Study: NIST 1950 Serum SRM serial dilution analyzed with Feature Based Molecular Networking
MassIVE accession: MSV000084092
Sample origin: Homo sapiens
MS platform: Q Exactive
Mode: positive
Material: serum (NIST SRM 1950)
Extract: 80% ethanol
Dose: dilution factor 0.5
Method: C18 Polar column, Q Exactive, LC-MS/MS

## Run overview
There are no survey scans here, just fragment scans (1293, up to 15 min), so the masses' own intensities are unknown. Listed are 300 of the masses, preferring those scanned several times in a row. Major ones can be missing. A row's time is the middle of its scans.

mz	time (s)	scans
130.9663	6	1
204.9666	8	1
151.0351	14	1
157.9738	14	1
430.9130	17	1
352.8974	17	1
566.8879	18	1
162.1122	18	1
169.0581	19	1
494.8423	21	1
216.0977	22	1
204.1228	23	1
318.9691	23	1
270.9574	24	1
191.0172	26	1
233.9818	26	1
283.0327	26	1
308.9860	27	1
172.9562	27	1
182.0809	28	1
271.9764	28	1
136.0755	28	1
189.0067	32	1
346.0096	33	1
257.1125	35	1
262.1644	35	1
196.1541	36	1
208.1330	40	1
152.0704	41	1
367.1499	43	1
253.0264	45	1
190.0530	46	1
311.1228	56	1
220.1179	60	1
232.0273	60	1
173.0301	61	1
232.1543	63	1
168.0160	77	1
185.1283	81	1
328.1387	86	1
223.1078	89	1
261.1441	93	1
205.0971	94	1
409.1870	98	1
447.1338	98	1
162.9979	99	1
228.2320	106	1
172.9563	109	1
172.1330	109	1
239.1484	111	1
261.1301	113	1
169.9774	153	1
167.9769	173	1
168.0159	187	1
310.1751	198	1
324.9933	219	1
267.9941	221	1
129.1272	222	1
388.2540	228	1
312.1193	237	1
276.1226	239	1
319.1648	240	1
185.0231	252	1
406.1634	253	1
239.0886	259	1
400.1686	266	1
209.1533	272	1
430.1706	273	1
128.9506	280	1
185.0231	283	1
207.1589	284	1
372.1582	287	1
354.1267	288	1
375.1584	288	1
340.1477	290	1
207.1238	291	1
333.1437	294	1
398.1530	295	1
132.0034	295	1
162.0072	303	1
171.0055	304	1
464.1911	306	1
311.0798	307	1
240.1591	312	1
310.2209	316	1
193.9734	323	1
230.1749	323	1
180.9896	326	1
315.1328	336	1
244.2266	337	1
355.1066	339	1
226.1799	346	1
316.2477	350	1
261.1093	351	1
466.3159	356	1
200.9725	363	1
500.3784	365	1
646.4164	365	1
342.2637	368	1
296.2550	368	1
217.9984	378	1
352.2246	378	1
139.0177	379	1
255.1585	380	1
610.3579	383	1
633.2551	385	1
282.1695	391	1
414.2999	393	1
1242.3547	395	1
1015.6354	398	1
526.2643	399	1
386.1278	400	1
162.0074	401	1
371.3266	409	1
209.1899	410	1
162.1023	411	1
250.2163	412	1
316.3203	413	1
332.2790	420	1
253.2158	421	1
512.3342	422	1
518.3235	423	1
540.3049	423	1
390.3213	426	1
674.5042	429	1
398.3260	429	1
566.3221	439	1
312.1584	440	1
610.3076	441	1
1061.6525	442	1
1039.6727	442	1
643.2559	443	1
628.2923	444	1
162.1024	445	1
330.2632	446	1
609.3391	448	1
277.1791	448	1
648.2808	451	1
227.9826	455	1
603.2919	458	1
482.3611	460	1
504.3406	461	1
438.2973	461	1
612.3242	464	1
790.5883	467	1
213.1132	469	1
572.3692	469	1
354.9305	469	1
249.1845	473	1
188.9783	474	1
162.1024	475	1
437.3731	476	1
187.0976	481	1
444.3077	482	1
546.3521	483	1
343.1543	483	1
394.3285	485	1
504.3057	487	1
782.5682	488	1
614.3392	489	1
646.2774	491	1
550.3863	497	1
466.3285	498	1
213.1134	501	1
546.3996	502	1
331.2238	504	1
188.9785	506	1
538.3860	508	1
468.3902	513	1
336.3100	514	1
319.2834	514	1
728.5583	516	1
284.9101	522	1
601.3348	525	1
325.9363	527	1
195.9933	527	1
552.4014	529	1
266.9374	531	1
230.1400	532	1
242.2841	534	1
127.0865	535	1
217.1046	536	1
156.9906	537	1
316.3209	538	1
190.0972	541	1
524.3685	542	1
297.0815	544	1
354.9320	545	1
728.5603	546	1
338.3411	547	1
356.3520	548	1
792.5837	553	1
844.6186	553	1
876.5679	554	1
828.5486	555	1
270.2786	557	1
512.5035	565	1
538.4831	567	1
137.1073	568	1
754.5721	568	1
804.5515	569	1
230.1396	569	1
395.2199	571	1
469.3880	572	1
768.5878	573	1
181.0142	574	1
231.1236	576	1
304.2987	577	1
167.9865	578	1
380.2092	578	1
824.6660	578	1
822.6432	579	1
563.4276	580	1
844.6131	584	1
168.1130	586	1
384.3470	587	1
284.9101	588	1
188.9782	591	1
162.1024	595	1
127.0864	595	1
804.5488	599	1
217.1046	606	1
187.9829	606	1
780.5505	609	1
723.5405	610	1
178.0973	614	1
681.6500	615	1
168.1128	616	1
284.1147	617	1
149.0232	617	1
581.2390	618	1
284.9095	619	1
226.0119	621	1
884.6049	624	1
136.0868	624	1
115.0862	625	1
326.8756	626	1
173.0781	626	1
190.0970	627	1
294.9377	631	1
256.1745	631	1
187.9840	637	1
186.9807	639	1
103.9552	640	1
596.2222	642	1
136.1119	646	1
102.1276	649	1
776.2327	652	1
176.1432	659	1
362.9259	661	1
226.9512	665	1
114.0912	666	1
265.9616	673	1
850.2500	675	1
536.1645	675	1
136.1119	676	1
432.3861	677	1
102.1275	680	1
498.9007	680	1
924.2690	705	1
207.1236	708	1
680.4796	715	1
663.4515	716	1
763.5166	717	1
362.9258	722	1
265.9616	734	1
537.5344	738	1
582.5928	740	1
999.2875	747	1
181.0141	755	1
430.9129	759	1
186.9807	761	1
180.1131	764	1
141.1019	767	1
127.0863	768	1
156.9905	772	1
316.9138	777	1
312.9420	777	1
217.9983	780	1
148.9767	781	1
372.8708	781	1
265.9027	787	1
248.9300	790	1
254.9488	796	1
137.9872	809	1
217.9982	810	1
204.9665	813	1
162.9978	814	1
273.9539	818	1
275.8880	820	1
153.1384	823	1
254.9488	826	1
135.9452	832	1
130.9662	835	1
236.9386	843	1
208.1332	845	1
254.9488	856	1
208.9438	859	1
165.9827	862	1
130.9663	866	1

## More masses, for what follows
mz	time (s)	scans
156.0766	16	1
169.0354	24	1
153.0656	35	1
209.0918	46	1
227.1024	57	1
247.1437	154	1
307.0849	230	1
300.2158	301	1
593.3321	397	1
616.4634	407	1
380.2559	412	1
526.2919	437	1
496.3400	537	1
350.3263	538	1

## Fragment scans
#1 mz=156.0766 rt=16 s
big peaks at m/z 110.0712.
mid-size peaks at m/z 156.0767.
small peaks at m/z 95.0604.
Best structure, with high confidence: histidine, NC(Cc1c[nH]cn1)C(=O)O (C6H9N3O2, [M+H]+). (p = 0.91). Class: Carboxylic acids and derivatives.
Possible structures for C6H9N3O2 [M+H]+ (probability):
histidine, NC(Cc1c[nH]cn1)C(=O)O: 0.91
none of these: 0.09
Assigned peaks:
m/z 95.0604 C5H7N2+ (CH3NO2 lost)
m/z 110.0712 C5H8N3+ histidine immonium
m/z 156.0767 precursor

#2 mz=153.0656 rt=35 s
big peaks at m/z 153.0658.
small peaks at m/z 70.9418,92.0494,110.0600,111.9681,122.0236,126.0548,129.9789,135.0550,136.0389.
Best structure, with high confidence: N1-Methyl-2-pyridone-5-carboxamide, Cn1cc(C(N)=O)ccc1=O (C7H8N2O2, [M+H]+). (p = 0.95). Class: Pyridines and derivatives.
Possible structures for C7H8N2O2 [M+H]+ (probability):
N1-Methyl-2-pyridone-5-carboxamide, Cn1cc(C(N)=O)ccc1=O: 0.95
none of these: 0.05
Assigned peaks:
m/z 92.0494 C6H6N+ (CH3NO2 lost)
m/z 110.0600 C6H8NO+ (HNCO lost)
m/z 122.0236 C6H4NO2+ (CH5N lost)
m/z 126.0548 C6H8NO2+ (HCN lost)
m/z 135.0550 C7H7N2O+ (H2O lost)
m/z 136.0389 C7H6NO2+ (NH3 lost)
m/z 153.0658 precursor

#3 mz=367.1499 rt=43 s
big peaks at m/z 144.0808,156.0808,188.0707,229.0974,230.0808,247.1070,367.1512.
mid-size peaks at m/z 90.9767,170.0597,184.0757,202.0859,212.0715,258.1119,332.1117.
Likely 1-beta-D-Glucopyranosyl-L-tryptophan, NC(Cc1cn(C2OC(CO)C(O)C(O)C2O)c2ccccc12)C(=O)O or a close isomer (C17H22N2O7, [M+H]+). (p = 0.72).
Assigned peaks:
m/z 144.0808 C10H10N+
m/z 156.0808 C11H10N+
m/z 170.0597 C11H8NO+
m/z 184.0757 C12H10NO+
m/z 188.0707 C11H10NO2+
m/z 202.0859 C12H12NO2+
m/z 229.0974 C13H13N2O2+
m/z 230.0808 C13H12NO3+
m/z 247.1070 C13H15N2O3+
m/z 258.1119 C15H16NO3+
m/z 332.1117 C17H18NO6+ (H2O + NH3 lost)
m/z 367.1512 precursor

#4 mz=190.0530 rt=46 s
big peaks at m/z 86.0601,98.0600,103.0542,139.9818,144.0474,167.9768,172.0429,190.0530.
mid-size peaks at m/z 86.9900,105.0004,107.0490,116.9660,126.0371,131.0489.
Tentatively 4-[[(1R)-1-carboxy-2-sulfanylethyl]amino]butanoic acid, O=C(O)CCCNC(CS)C(=O)O (C7H13NO4S, [M+H-H2O]+). (p = 0.55).
Possible structures (probability):
4-[[(1R)-1-carboxy-2-sulfanylethyl]amino]butanoic acid, O=C(O)CCCNC(CS)C(=O)O as [M+H-H2O]+: 0.55
2-propanoyl-1,3-thiazolidine-4-carboxylic acid, CCC(=O)C1NC(C(=O)O)CS1 as [M+H]+: 0.05
none of these: 0.40
Assigned peaks:
m/z 86.0601 C4H8NO+
m/z 86.9900 C3H3OS+
m/z 98.0600 C5H8NO+ (C2H4O2S lost)
m/z 105.0004 C3H5O2S+ (C4H7NO lost)
m/z 107.0490 C7H7O+
m/z 126.0371 C6H8NS+ (CH2O2 + H2O lost)
m/z 144.0474 C6H10NOS+ (CH2O2 lost)
m/z 172.0429 C7H10NO2S+ (H2O lost)
m/z 190.0530 precursor

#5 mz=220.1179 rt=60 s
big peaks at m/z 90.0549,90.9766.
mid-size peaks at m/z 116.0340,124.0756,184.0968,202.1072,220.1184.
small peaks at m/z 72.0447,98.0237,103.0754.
[M+H]+, C9H17NO5, CC(C)(CO)C(O)C(=O)NCCC(=O)O, pantothenic acid [level 2].
Assigned peaks:
m/z 72.0447 C3H6NO+
m/z 90.0549 C3H8NO2+
m/z 98.0237 C4H4NO2+
m/z 103.0754 C5H11O2+ (piece *C(O)C(C)(C)CO)
m/z 116.0340 C4H6NO3+ (piece *C(=O)NCCC(=O)O)
m/z 124.0756 C7H10NO+
m/z 184.0968 C9H14NO3+ (2 H2O lost)
m/z 202.1072 C9H16NO4+ (H2O lost)
m/z 220.1184 precursor

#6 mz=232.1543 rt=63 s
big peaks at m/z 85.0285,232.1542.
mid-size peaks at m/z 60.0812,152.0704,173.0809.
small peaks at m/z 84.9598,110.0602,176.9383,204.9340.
[M+H]+ of CAR 4:0, C11H21NO4 (rule-based lipid annotation). The spectrum gives chain length, not branching or attachment site.
Assigned peaks:
m/z 60.0812 C3H10N+
m/z 85.0285 C4H5O2+
m/z 110.0602 C6H8NO+
m/z 152.0704 C8H10NO2+
m/z 173.0809 C8H13O4+ (C3H9N lost)
m/z 232.1542 precursor

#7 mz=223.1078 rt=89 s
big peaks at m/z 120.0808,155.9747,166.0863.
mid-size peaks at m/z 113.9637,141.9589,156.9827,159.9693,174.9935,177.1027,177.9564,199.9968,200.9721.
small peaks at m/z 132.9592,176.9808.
Likely Glycyl-phenylalanine, NCC(=O)NC(Cc1ccccc1)C(=O)O or a close isomer (C11H14N2O3, [M+H]+). Much of the strong signal is not assigned to this ion.

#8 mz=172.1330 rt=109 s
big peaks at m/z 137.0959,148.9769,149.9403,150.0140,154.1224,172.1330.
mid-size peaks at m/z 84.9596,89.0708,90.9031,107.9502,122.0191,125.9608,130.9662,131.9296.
Tentatively gabapentin, NCC1(CC(=O)O)CCCCC1 (C9H17NO2, [M+H]+). Much of the strong signal is not assigned to this ion.

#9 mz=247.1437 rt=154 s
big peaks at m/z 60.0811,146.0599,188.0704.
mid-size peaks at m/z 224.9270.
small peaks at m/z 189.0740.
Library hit: Hypaphorine; C14H18N2O2; [M+H]+; C[N+](C)(C)C(Cc1c[nH]c2ccccc12)C(=O)[O-].
Assigned peaks:
m/z 60.0811 C3H10N+ protonated trimethylamine
m/z 146.0599 C9H8NO+
m/z 188.0704 C11H10NO2+ (C3H9N lost)

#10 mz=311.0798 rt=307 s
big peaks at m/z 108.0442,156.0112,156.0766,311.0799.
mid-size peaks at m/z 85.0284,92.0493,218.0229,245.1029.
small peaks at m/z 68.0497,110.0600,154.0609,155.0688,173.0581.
Sulfadimethoxine, C12H14N4O4S, [M+H]+, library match (level 2). SMILES S(=O)(=O)(Nc1cc(OC)nc(OC)n1)c1ccc(N)cc1 Ambiguous: Sulfadoxine (COc1ncnc(NS(=O)(=O)c2ccc(N)cc2)c1OC) fits too.
Assigned peaks:
m/z 92.0493 C6H6N+
m/z 108.0442 C6H6NO+
m/z 110.0600 C6H8NO+
m/z 154.0609 C6H8N3O2+
m/z 156.0112 C6H6NO2S+
m/z 156.0766 C6H10N3O2+
m/z 218.0229 C6H8N3O4S+ (C6H7N lost)
m/z 245.1029 C12H13N4O2+ (H2O2S lost)
m/z 311.0799 precursor

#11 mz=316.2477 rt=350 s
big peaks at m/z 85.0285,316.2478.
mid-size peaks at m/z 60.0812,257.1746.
[M+H]+ of CAR 10:0, C17H33NO4; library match, given at the level the spectrum supports. Branching and the place of the chain on the backbone are not determined.
Assigned peaks:
m/z 60.0812 C3H10N+
m/z 85.0285 C4H5O2+
m/z 257.1746 C14H25O4+ (C3H9N lost)
m/z 316.2478 precursor

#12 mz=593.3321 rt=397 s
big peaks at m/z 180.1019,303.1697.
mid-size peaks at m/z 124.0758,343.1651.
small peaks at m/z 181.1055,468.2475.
Tentatively Urobilinogen, CCC1=C(C)C(Cc2[nH]c(Cc3[nH]c(CC4NC(=O)C(C)=C4CC)c(C)c3CCC(=O)O)c(CCC(=O)O)c2C)NC1=O (C33H44N4O6, [M+H]+). (p = 0.69). Class: Tetrapyrroles and derivatives.
Possible structures for C33H44N4O6 [M+H]+ (probability):
Urobilinogen, CCC1=C(C)C(Cc2[nH]c(Cc3[nH]c(CC4NC(=O)C(C)=C4CC)c(C)c3CCC(=O)O)c(CCC(=O)O)c2C)NC1=O: 0.69
CCC1=C(C)C(Cc2[nH]c(Cc3[nH]c(CC4NC(=O)C(CC)=C4C)c(C)c3CCC(=O)O)c(CCC(=O)O)c2C)NC1=O: 0.06
none of these: 0.25
Assigned peaks:
m/z 124.0758 C7H10NO+
m/z 180.1019 C10H14NO2+
m/z 303.1697 C17H23N2O3+
m/z 343.1651 C19H23N2O4+
m/z 468.2475 C26H34N3O5+

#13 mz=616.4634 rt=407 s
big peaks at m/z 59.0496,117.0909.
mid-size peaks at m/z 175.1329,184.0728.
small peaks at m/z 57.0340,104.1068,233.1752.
[M+NH4]+ of C30H62O11, probably PPG (10), CC(O)COC(C)COC(C)COC(C)COC(C)COC(C)COC(C)COC(C)COC(C)COC(C)CO. (p = 0.80).
Possible structures for C30H62O11 [M+NH4]+ (probability):
PPG (10), CC(O)COC(C)COC(C)COC(C)COC(C)COC(C)COC(C)COC(C)COC(C)COC(C)CO: 0.80
CC(O)COC(C)COC(C)COC(C)COC(C)COCC(C)OCC(C)OCC(C)OCC(C)OCC(C)O: 0.06
none of these: 0.14
Assigned peaks:
m/z 57.0340 C3H5O+
m/z 59.0496 C3H7O+
m/z 117.0909 C6H13O2+
m/z 175.1329 C9H19O3+
m/z 233.1752 C12H25O4+

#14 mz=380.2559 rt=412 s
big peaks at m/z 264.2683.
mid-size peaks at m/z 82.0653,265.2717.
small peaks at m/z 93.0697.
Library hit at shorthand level: SPBP 18:1;O2 | C18H38NO5P | [M+H]+.
Assigned peaks:
m/z 82.0653 C5H8N+
m/z 93.0697 C7H9+

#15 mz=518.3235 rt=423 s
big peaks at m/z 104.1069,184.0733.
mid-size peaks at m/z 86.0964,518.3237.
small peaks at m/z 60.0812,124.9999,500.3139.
Lipid: LPC 18:3 (C26H48NO7P, [M+H]+).
Assigned peaks:
m/z 60.0812 C3H10N+
m/z 86.0964 C5H12N+
m/z 104.1069 C5H14NO+
m/z 124.9999 C2H6O4P+
m/z 184.0733 C5H15NO4P+
m/z 500.3139 C26H47NO6P+ (H2O lost)
m/z 518.3237 precursor

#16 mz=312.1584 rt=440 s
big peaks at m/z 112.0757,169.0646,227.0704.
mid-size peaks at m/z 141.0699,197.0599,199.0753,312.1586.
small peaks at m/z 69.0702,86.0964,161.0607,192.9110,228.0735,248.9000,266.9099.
[M+H]+ of C19H21NO3, probably Piperettine, O=C(C=CC=CC=Cc1ccc2c(c1)OCO2)N1CCCCC1. (p = 0.71).
Possible structures for C19H21NO3 [M+H]+ (probability):
Piperettine, O=C(C=CC=CC=Cc1ccc2c(c1)OCO2)N1CCCCC1: 0.71
none of these: 0.29
Assigned peaks:
m/z 69.0702 C5H9+
m/z 86.0964 C5H12N+ (piece *N1CCCCC1)
m/z 112.0757 C6H10NO+ (piece *C(=O)N1CCCCC1)
m/z 141.0699 C11H9+
m/z 169.0646 C12H9O+
m/z 197.0599 C13H9O2+
m/z 199.0753 C13H11O2+ (piece *C=CC=CC=Cc1ccc2c(c1)OCO2)
m/z 227.0704 C14H11O3+ (piece *C(=O)C=CC=CC=Cc1ccc2c(c1)OCO2)
m/z 312.1586 precursor

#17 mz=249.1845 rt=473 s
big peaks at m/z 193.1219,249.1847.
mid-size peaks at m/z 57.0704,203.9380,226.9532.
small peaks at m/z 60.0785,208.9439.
[M+H]+ of C16H24O2, probably 3',5'-Bis(tert-butyl)-4'-hydroxyacetophenone, CC(=O)c1cc(C(C)(C)C)c(O)c(C(C)(C)C)c1. (p = 0.71).
Possible structures for C16H24O2 [M+H]+ (probability):
3',5'-Bis(tert-butyl)-4'-hydroxyacetophenone, CC(=O)c1cc(C(C)(C)C)c(O)c(C(C)(C)C)c1: 0.71
none of these: 0.29
Assigned peaks:
m/z 57.0704 C4H9+ (piece *C(C)(C)C)
m/z 193.1219 C12H17O2+ (piece *c1cc(C(C)=O)cc(C(C)(C)C)c1O)
m/z 249.1847 precursor

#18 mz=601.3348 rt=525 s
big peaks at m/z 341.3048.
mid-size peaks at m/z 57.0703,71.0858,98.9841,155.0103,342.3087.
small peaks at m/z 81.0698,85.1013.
Likely the lipid LPI 18:0 (C27H53O12P, [M+H]+). (p = 0.72).
Assigned peaks:
m/z 57.0703 C4H9+
m/z 71.0858 C5H11+
m/z 81.0698 C6H9+
m/z 85.1013 C6H13+
m/z 98.9841 H4O4P+
m/z 155.0103 C3H8O5P+
m/z 341.3048 C21H41O3+

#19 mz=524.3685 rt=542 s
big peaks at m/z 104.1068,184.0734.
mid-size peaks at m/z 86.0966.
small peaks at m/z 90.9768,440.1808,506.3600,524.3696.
Fragments are those of a lysophosphatidylcholine. Mass fits LPC 18:0, C26H54NO7P, as [M+H]+.
Assigned peaks:
m/z 86.0966 C5H12N+
m/z 104.1068 C5H14NO+
m/z 184.0734 C5H15NO4P+
m/z 506.3600 C26H53NO6P+ (H2O lost)
m/z 524.3696 precursor

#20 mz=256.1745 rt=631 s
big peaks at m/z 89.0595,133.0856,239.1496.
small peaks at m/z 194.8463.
Likely pentaethylene glycol, OCCOCCOCCOCCOCCO or a close isomer (C10H22O6, [M+NH4]+). (p = 0.74).
Possible structures for C10H22O6 [M+NH4]+ (probability):
pentaethylene glycol, OCCOCCOCCOCCOCCO: 0.45
none of these: 0.55
Assigned peaks:
m/z 89.0595 C4H9O2+
m/z 133.0856 C6H13O3+
m/z 239.1496 C10H23O6+ (NH3 lost)

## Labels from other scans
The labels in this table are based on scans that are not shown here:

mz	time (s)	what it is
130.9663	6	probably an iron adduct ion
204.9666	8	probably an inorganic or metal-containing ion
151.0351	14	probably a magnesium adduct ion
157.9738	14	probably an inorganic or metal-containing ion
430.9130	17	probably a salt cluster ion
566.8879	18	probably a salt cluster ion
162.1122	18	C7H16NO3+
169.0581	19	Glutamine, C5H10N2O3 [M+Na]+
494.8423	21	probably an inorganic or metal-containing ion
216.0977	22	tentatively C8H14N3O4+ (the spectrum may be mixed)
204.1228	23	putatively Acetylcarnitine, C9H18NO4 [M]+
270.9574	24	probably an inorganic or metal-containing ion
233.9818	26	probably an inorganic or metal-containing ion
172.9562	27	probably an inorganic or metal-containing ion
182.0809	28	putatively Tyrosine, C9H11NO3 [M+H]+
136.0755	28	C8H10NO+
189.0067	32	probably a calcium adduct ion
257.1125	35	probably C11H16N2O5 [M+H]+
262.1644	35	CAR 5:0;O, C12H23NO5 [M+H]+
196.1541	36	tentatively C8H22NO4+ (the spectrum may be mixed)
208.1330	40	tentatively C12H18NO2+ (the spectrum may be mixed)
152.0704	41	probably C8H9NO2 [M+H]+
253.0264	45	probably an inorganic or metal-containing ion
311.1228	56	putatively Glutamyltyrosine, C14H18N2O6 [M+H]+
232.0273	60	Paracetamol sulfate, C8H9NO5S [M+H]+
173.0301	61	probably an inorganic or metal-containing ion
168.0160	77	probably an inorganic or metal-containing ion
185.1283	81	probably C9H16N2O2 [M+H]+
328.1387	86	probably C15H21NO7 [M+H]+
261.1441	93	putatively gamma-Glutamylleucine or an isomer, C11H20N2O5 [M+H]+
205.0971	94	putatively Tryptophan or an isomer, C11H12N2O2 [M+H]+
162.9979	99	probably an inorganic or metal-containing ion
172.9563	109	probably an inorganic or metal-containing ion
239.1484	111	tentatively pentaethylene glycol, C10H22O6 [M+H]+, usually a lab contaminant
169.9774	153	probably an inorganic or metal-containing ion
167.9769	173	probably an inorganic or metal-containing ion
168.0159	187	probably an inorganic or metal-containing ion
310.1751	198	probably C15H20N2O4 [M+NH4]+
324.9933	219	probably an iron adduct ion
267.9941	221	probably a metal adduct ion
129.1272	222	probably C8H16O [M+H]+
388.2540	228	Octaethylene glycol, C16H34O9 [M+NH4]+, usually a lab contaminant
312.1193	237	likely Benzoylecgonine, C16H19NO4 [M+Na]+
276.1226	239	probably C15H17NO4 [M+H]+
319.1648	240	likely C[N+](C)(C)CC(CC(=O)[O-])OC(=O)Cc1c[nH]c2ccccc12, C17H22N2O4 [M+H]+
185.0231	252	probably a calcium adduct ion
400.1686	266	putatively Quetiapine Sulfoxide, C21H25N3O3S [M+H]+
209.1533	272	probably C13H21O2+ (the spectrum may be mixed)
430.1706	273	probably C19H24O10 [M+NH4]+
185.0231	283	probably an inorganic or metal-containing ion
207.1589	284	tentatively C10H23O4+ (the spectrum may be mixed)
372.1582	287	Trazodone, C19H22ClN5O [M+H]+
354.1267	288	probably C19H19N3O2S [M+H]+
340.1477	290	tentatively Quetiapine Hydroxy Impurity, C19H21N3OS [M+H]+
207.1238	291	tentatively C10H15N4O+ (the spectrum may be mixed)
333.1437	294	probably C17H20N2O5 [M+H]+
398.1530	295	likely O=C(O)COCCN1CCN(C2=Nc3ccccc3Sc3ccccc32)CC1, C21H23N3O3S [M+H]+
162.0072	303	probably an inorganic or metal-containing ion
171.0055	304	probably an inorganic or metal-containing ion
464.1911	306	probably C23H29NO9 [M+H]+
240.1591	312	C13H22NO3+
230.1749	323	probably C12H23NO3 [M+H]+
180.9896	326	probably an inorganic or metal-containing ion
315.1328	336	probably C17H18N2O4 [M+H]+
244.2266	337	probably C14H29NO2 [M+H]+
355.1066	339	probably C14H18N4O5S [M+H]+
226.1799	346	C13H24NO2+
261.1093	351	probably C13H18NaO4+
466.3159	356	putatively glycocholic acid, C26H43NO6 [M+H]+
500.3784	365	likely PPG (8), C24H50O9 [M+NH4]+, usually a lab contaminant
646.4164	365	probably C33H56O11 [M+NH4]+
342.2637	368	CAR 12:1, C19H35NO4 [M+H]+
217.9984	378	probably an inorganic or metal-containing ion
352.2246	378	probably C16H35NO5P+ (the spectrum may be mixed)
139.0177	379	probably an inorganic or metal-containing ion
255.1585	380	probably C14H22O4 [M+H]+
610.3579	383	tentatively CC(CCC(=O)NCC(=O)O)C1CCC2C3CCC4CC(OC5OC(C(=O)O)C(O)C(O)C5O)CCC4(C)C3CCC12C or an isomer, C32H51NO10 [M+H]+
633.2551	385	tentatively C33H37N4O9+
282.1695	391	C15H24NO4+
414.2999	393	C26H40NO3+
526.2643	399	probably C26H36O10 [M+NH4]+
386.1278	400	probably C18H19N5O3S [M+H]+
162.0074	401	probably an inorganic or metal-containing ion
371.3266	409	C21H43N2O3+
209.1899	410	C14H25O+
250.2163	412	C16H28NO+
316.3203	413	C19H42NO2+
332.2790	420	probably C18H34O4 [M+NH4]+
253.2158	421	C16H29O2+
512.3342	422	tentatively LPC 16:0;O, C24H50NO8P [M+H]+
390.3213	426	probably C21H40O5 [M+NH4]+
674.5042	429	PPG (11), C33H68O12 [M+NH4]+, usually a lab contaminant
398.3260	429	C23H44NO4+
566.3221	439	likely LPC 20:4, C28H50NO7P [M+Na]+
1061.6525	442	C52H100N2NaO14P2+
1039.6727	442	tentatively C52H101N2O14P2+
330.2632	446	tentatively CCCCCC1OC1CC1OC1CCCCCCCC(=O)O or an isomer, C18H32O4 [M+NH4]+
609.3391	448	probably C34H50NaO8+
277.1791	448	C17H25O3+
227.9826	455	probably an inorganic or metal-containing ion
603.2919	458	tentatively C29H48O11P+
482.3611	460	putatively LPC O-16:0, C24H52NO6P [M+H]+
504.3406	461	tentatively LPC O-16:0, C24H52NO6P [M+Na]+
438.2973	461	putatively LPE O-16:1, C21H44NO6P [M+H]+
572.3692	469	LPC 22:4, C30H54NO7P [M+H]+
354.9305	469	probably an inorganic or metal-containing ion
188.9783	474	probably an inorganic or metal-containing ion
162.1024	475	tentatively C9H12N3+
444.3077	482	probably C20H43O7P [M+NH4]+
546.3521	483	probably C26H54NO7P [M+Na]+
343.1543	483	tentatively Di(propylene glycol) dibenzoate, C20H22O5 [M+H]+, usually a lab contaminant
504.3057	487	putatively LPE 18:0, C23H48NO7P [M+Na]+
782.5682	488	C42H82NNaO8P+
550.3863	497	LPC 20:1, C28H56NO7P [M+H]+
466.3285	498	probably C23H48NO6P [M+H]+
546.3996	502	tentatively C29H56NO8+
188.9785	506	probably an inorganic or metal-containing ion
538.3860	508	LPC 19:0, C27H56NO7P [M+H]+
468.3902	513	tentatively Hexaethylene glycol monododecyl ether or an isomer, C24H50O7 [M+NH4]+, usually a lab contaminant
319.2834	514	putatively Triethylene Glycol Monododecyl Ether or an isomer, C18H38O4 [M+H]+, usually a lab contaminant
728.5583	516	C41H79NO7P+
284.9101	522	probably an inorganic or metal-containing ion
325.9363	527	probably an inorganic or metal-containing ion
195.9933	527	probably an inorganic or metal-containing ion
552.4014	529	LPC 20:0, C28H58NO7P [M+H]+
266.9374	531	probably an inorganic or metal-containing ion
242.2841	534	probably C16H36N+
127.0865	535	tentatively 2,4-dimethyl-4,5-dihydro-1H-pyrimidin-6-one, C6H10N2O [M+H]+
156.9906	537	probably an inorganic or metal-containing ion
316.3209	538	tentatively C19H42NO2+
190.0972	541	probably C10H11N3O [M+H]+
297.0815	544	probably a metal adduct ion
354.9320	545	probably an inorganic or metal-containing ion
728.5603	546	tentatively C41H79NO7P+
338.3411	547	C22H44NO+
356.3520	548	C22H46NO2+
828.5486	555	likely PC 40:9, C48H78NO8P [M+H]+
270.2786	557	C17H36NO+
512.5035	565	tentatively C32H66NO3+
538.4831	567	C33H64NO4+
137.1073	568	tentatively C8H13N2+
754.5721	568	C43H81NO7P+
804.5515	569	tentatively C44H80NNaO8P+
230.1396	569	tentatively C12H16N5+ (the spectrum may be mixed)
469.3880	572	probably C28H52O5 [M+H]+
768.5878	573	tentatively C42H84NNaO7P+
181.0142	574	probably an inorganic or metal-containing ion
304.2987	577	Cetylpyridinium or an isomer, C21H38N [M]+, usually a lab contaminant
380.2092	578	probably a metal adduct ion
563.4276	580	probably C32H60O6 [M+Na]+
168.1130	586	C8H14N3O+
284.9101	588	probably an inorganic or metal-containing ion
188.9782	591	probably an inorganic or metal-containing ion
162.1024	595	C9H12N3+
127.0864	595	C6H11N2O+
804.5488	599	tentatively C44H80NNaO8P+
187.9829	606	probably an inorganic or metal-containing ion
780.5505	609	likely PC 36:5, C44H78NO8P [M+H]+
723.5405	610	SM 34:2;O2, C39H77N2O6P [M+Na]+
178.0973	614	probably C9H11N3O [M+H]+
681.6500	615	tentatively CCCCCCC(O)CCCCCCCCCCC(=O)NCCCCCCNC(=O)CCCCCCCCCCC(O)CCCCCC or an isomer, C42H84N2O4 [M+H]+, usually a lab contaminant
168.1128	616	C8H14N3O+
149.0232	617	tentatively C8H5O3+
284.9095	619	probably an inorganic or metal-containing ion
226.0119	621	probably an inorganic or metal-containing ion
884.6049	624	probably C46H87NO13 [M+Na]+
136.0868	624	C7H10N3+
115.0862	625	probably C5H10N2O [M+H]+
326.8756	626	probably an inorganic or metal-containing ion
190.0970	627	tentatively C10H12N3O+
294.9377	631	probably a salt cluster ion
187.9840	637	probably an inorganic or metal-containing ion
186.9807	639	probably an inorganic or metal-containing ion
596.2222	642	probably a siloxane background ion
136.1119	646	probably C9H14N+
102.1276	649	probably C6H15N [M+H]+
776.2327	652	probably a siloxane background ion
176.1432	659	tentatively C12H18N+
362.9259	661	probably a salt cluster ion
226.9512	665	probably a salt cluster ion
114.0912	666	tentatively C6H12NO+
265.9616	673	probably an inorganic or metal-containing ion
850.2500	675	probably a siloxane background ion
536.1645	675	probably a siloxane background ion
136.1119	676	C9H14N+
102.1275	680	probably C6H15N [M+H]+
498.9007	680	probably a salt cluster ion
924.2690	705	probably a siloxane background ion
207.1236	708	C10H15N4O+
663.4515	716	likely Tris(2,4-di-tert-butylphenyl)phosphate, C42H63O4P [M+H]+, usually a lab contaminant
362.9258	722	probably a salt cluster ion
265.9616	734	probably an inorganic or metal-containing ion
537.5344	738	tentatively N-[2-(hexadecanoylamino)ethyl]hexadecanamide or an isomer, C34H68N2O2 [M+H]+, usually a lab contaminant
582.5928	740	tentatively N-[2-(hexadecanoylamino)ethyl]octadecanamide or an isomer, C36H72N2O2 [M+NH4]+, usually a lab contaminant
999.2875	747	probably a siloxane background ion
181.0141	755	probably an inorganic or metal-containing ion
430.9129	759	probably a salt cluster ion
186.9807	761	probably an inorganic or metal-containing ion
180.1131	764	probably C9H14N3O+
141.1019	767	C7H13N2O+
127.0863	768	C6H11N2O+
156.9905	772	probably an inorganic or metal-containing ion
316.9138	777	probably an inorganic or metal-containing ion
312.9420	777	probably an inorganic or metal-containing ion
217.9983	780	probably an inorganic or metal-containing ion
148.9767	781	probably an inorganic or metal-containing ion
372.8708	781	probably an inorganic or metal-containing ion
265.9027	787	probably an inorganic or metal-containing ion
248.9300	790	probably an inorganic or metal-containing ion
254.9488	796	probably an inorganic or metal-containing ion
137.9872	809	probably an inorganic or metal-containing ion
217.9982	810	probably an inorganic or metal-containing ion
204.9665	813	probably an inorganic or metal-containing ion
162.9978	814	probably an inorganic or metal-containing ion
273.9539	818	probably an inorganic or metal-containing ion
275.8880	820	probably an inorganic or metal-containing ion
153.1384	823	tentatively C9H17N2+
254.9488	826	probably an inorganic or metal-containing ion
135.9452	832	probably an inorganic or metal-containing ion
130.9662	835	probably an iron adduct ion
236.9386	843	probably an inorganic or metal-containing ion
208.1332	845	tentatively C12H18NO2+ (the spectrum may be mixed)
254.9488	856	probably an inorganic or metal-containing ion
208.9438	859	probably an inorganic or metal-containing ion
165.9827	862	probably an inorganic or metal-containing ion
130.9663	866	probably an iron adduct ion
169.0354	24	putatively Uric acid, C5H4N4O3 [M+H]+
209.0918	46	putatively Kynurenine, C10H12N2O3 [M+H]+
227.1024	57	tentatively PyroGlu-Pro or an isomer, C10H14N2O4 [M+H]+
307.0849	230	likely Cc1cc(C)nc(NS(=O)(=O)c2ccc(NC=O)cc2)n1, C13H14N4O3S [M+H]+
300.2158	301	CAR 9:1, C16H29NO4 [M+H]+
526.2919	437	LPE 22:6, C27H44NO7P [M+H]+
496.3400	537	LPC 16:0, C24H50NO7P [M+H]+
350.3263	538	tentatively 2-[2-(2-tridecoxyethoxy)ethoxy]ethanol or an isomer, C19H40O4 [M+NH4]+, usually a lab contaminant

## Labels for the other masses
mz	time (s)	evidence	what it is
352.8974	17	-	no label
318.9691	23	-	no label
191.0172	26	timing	probably [M+Na]+ of the molecule that gives 169.0354 (putatively Uric acid)
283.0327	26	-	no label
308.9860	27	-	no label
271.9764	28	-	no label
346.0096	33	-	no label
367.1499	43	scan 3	likely 1-beta-D-Glucopyranosyl-L-tryptophan or an isomer, C17H22N2O7 [M+H]+
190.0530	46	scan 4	tentatively 4-[[(1R)-1-carboxy-2-sulfanylethyl]amino]butanoic acid, C7H13NO4S [M+H-H2O]+
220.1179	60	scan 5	putatively pantothenic acid, C9H17NO5 [M+H]+
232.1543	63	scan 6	CAR 4:0, C11H21NO4 [M+H]+
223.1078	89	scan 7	likely Glycyl-phenylalanine or an isomer, C11H14N2O3 [M+H]+ (the spectrum may be mixed)
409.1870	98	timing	probably [2M+H]+ of the molecule that gives 205.0971 (putatively Tryptophan or an isomer)
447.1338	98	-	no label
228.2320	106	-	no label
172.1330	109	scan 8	tentatively gabapentin, C9H17NO2 [M+H]+ (the spectrum may be mixed)
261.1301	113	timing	probably [M+Na]+ of the molecule that gives 239.1484 (tentatively pentaethylene glycol), usually a lab contaminant
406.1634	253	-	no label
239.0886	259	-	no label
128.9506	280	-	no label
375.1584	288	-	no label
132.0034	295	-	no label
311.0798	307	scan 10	putatively Sulfadimethoxine or an isomer, C12H14N4O4S [M+H]+, often an added standard
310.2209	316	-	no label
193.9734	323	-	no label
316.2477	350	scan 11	putatively CAR 10:0, C17H33NO4 [M+H]+
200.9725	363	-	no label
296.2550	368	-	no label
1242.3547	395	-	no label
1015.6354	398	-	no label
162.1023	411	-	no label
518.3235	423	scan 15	LPC 18:3, C26H48NO7P [M+H]+
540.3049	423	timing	probably [M+Na]+ of the molecule that gives 518.3235 (LPC 18:3)
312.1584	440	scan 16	likely Piperettine, C19H21NO3 [M+H]+
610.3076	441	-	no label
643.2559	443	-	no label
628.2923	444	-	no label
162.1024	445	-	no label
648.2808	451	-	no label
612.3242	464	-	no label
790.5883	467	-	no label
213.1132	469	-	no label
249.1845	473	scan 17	likely 3',5'-Bis(tert-butyl)-4'-hydroxyacetophenone, C16H24O2 [M+H]+, usually a lab contaminant
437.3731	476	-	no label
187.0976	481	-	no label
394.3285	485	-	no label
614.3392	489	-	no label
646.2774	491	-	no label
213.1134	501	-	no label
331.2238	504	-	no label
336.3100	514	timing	probably [M+NH4]+ of the molecule that gives 319.2834 (putatively Triethylene Glycol Monododecyl Ether or an isomer), usually a lab contaminant
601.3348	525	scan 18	likely LPI 18:0, C27H53O12P [M+H]+
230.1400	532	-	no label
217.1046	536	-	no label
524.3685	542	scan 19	LPC 18:0, C26H54NO7P [M+H]+
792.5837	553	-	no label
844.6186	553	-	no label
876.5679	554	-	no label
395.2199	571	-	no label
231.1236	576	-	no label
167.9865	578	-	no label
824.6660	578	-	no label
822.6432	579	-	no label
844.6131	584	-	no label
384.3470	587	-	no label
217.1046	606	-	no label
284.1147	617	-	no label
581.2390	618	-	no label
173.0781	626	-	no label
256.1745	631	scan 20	likely pentaethylene glycol or an isomer, C10H22O6 [M+NH4]+, usually a lab contaminant
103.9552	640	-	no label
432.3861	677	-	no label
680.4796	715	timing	probably [M+NH4]+ of the molecule that gives 663.4515 (likely Tris(2,4-di-tert-butylphenyl)phosphate), usually a lab contaminant
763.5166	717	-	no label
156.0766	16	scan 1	histidine, C6H9N3O2 [M+H]+
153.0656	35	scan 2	N1-Methyl-2-pyridone-5-carboxamide, C7H8N2O2 [M+H]+
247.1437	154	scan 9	putatively Hypaphorine, C14H18N2O2 [M+H]+
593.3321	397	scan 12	tentatively Urobilinogen, C33H44N4O6 [M+H]+
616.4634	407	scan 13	likely PPG (10), C30H62O11 [M+NH4]+, usually a lab contaminant
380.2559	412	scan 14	putatively SPBP 18:1;O2, C18H38NO5P [M+H]+

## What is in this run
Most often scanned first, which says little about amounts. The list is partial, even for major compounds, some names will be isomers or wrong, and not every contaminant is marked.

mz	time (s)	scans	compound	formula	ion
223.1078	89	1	likely Glycyl-phenylalanine or an isomer (the spectrum may be mixed)	C11H14N2O3	[M+H]+
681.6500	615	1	tentatively CCCCCCC(O)CCCCCCCCCCC(=O)NCCCCCCNC(=O)CCCCCCCCCCC(O)CCCCCC or an isomer, usually a lab contaminant	C42H84N2O4	[M+H]+
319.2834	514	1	putatively Triethylene Glycol Monododecyl Ether or an isomer, usually a lab contaminant	C18H38O4	[M+H]+
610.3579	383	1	tentatively CC(CCC(=O)NCC(=O)O)C1CCC2C3CCC4CC(OC5OC(C(=O)O)C(O)C(O)C5O)CCC4(C)C3CCC12C or an isomer	C32H51NO10	[M+H]+
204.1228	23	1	putatively Acetylcarnitine	C9H18NO4	[M]+
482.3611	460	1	putatively LPC O-16:0	C24H52NO6P	[M+H]+
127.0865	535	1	tentatively 2,4-dimethyl-4,5-dihydro-1H-pyrimidin-6-one	C6H10N2O	[M+H]+
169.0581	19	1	Glutamine	C5H10N2O3	[M+Na]+
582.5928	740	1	tentatively N-[2-(hexadecanoylamino)ethyl]octadecanamide or an isomer, usually a lab contaminant	C36H72N2O2	[M+NH4]+
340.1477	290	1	tentatively Quetiapine Hydroxy Impurity	C19H21N3OS	[M+H]+
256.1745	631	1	likely pentaethylene glycol or an isomer, usually a lab contaminant	C10H22O6	[M+NH4]+
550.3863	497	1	LPC 20:1	C28H56NO7P	[M+H]+
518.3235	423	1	LPC 18:3	C26H48NO7P	[M+H]+
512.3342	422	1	tentatively LPC 16:0;O	C24H50NO8P	[M+H]+
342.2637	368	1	CAR 12:1	C19H35NO4	[M+H]+
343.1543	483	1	tentatively Di(propylene glycol) dibenzoate, usually a lab contaminant	C20H22O5	[M+H]+
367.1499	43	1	likely 1-beta-D-Glucopyranosyl-L-tryptophan or an isomer	C17H22N2O7	[M+H]+
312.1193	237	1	likely Benzoylecgonine	C16H19NO4	[M+Na]+
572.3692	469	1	LPC 22:4	C30H54NO7P	[M+H]+
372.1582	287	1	Trazodone	C19H22ClN5O	[M+H]+
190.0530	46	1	tentatively 4-[[(1R)-1-carboxy-2-sulfanylethyl]amino]butanoic acid	C7H13NO4S	[M+H-H2O]+
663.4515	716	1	likely Tris(2,4-di-tert-butylphenyl)phosphate, usually a lab contaminant	C42H63O4P	[M+H]+
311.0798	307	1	putatively Sulfadimethoxine or an isomer, often an added standard	C12H14N4O4S	[M+H]+
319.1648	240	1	likely C[N+](C)(C)CC(CC(=O)[O-])OC(=O)Cc1c[nH]c2ccccc12	C17H22N2O4	[M+H]+
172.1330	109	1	tentatively gabapentin (the spectrum may be mixed)	C9H17NO2	[M+H]+
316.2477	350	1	putatively CAR 10:0	C17H33NO4	[M+H]+
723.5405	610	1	SM 34:2;O2	C39H77N2O6P	[M+Na]+
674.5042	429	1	PPG (11), usually a lab contaminant	C33H68O12	[M+NH4]+
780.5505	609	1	likely PC 36:5	C44H78NO8P	[M+H]+
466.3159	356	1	putatively glycocholic acid	C26H43NO6	[M+H]+
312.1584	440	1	likely Piperettine	C19H21NO3	[M+H]+
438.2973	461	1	putatively LPE O-16:1	C21H44NO6P	[M+H]+
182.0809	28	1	putatively Tyrosine	C9H11NO3	[M+H]+
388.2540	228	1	Octaethylene glycol, usually a lab contaminant	C16H34O9	[M+NH4]+
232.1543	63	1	CAR 4:0	C11H21NO4	[M+H]+
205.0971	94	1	putatively Tryptophan or an isomer	C11H12N2O2	[M+H]+
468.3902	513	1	tentatively Hexaethylene glycol monododecyl ether or an isomer, usually a lab contaminant	C24H50O7	[M+NH4]+
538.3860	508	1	LPC 19:0	C27H56NO7P	[M+H]+
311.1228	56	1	putatively Glutamyltyrosine	C14H18N2O6	[M+H]+
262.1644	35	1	CAR 5:0;O	C12H23NO5	[M+H]+
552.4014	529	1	LPC 20:0	C28H58NO7P	[M+H]+
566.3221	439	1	likely LPC 20:4	C28H50NO7P	[M+Na]+
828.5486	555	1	likely PC 40:9	C48H78NO8P	[M+H]+
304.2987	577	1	Cetylpyridinium or an isomer, usually a lab contaminant	C21H38N	[M]+
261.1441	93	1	putatively gamma-Glutamylleucine or an isomer	C11H20N2O5	[M+H]+
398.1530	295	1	likely O=C(O)COCCN1CCN(C2=Nc3ccccc3Sc3ccccc32)CC1	C21H23N3O3S	[M+H]+
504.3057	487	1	putatively LPE 18:0	C23H48NO7P	[M+Na]+
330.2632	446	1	tentatively CCCCCC1OC1CC1OC1CCCCCCCC(=O)O or an isomer	C18H32O4	[M+NH4]+
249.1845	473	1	likely 3',5'-Bis(tert-butyl)-4'-hydroxyacetophenone, usually a lab contaminant	C16H24O2	[M+H]+
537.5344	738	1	tentatively N-[2-(hexadecanoylamino)ethyl]hexadecanamide or an isomer, usually a lab contaminant	C34H68N2O2	[M+H]+
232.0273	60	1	Paracetamol sulfate	C8H9NO5S	[M+H]+
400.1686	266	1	putatively Quetiapine Sulfoxide	C21H25N3O3S	[M+H]+
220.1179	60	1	putatively pantothenic acid	C9H17NO5	[M+H]+
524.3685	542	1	LPC 18:0	C26H54NO7P	[M+H]+
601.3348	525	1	likely LPI 18:0	C27H53O12P	[M+H]+
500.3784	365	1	likely PPG (8), usually a lab contaminant	C24H50O9	[M+NH4]+
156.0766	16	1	histidine	C6H9N3O2	[M+H]+
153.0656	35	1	N1-Methyl-2-pyridone-5-carboxamide	C7H8N2O2	[M+H]+
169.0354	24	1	putatively Uric acid	C5H4N4O3	[M+H]+
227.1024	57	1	tentatively PyroGlu-Pro or an isomer	C10H14N2O4	[M+H]+
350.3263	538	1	tentatively 2-[2-(2-tridecoxyethoxy)ethoxy]ethanol or an isomer, usually a lab contaminant	C19H40O4	[M+NH4]+
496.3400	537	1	LPC 16:0	C24H50NO7P	[M+H]+
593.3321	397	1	tentatively Urobilinogen	C33H44N4O6	[M+H]+
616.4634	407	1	likely PPG (10), usually a lab contaminant	C30H62O11	[M+NH4]+
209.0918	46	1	putatively Kynurenine	C10H12N2O3	[M+H]+
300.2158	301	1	CAR 9:1	C16H29NO4	[M+H]+
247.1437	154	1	putatively Hypaphorine	C14H18N2O2	[M+H]+
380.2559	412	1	putatively SPBP 18:1;O2	C18H38NO5P	[M+H]+
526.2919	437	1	LPE 22:6	C27H44NO7P	[M+H]+
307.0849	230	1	likely Cc1cc(C)nc(NS(=O)(=O)c2ccc(NC=O)cc2)n1	C13H14N4O3S	[M+H]+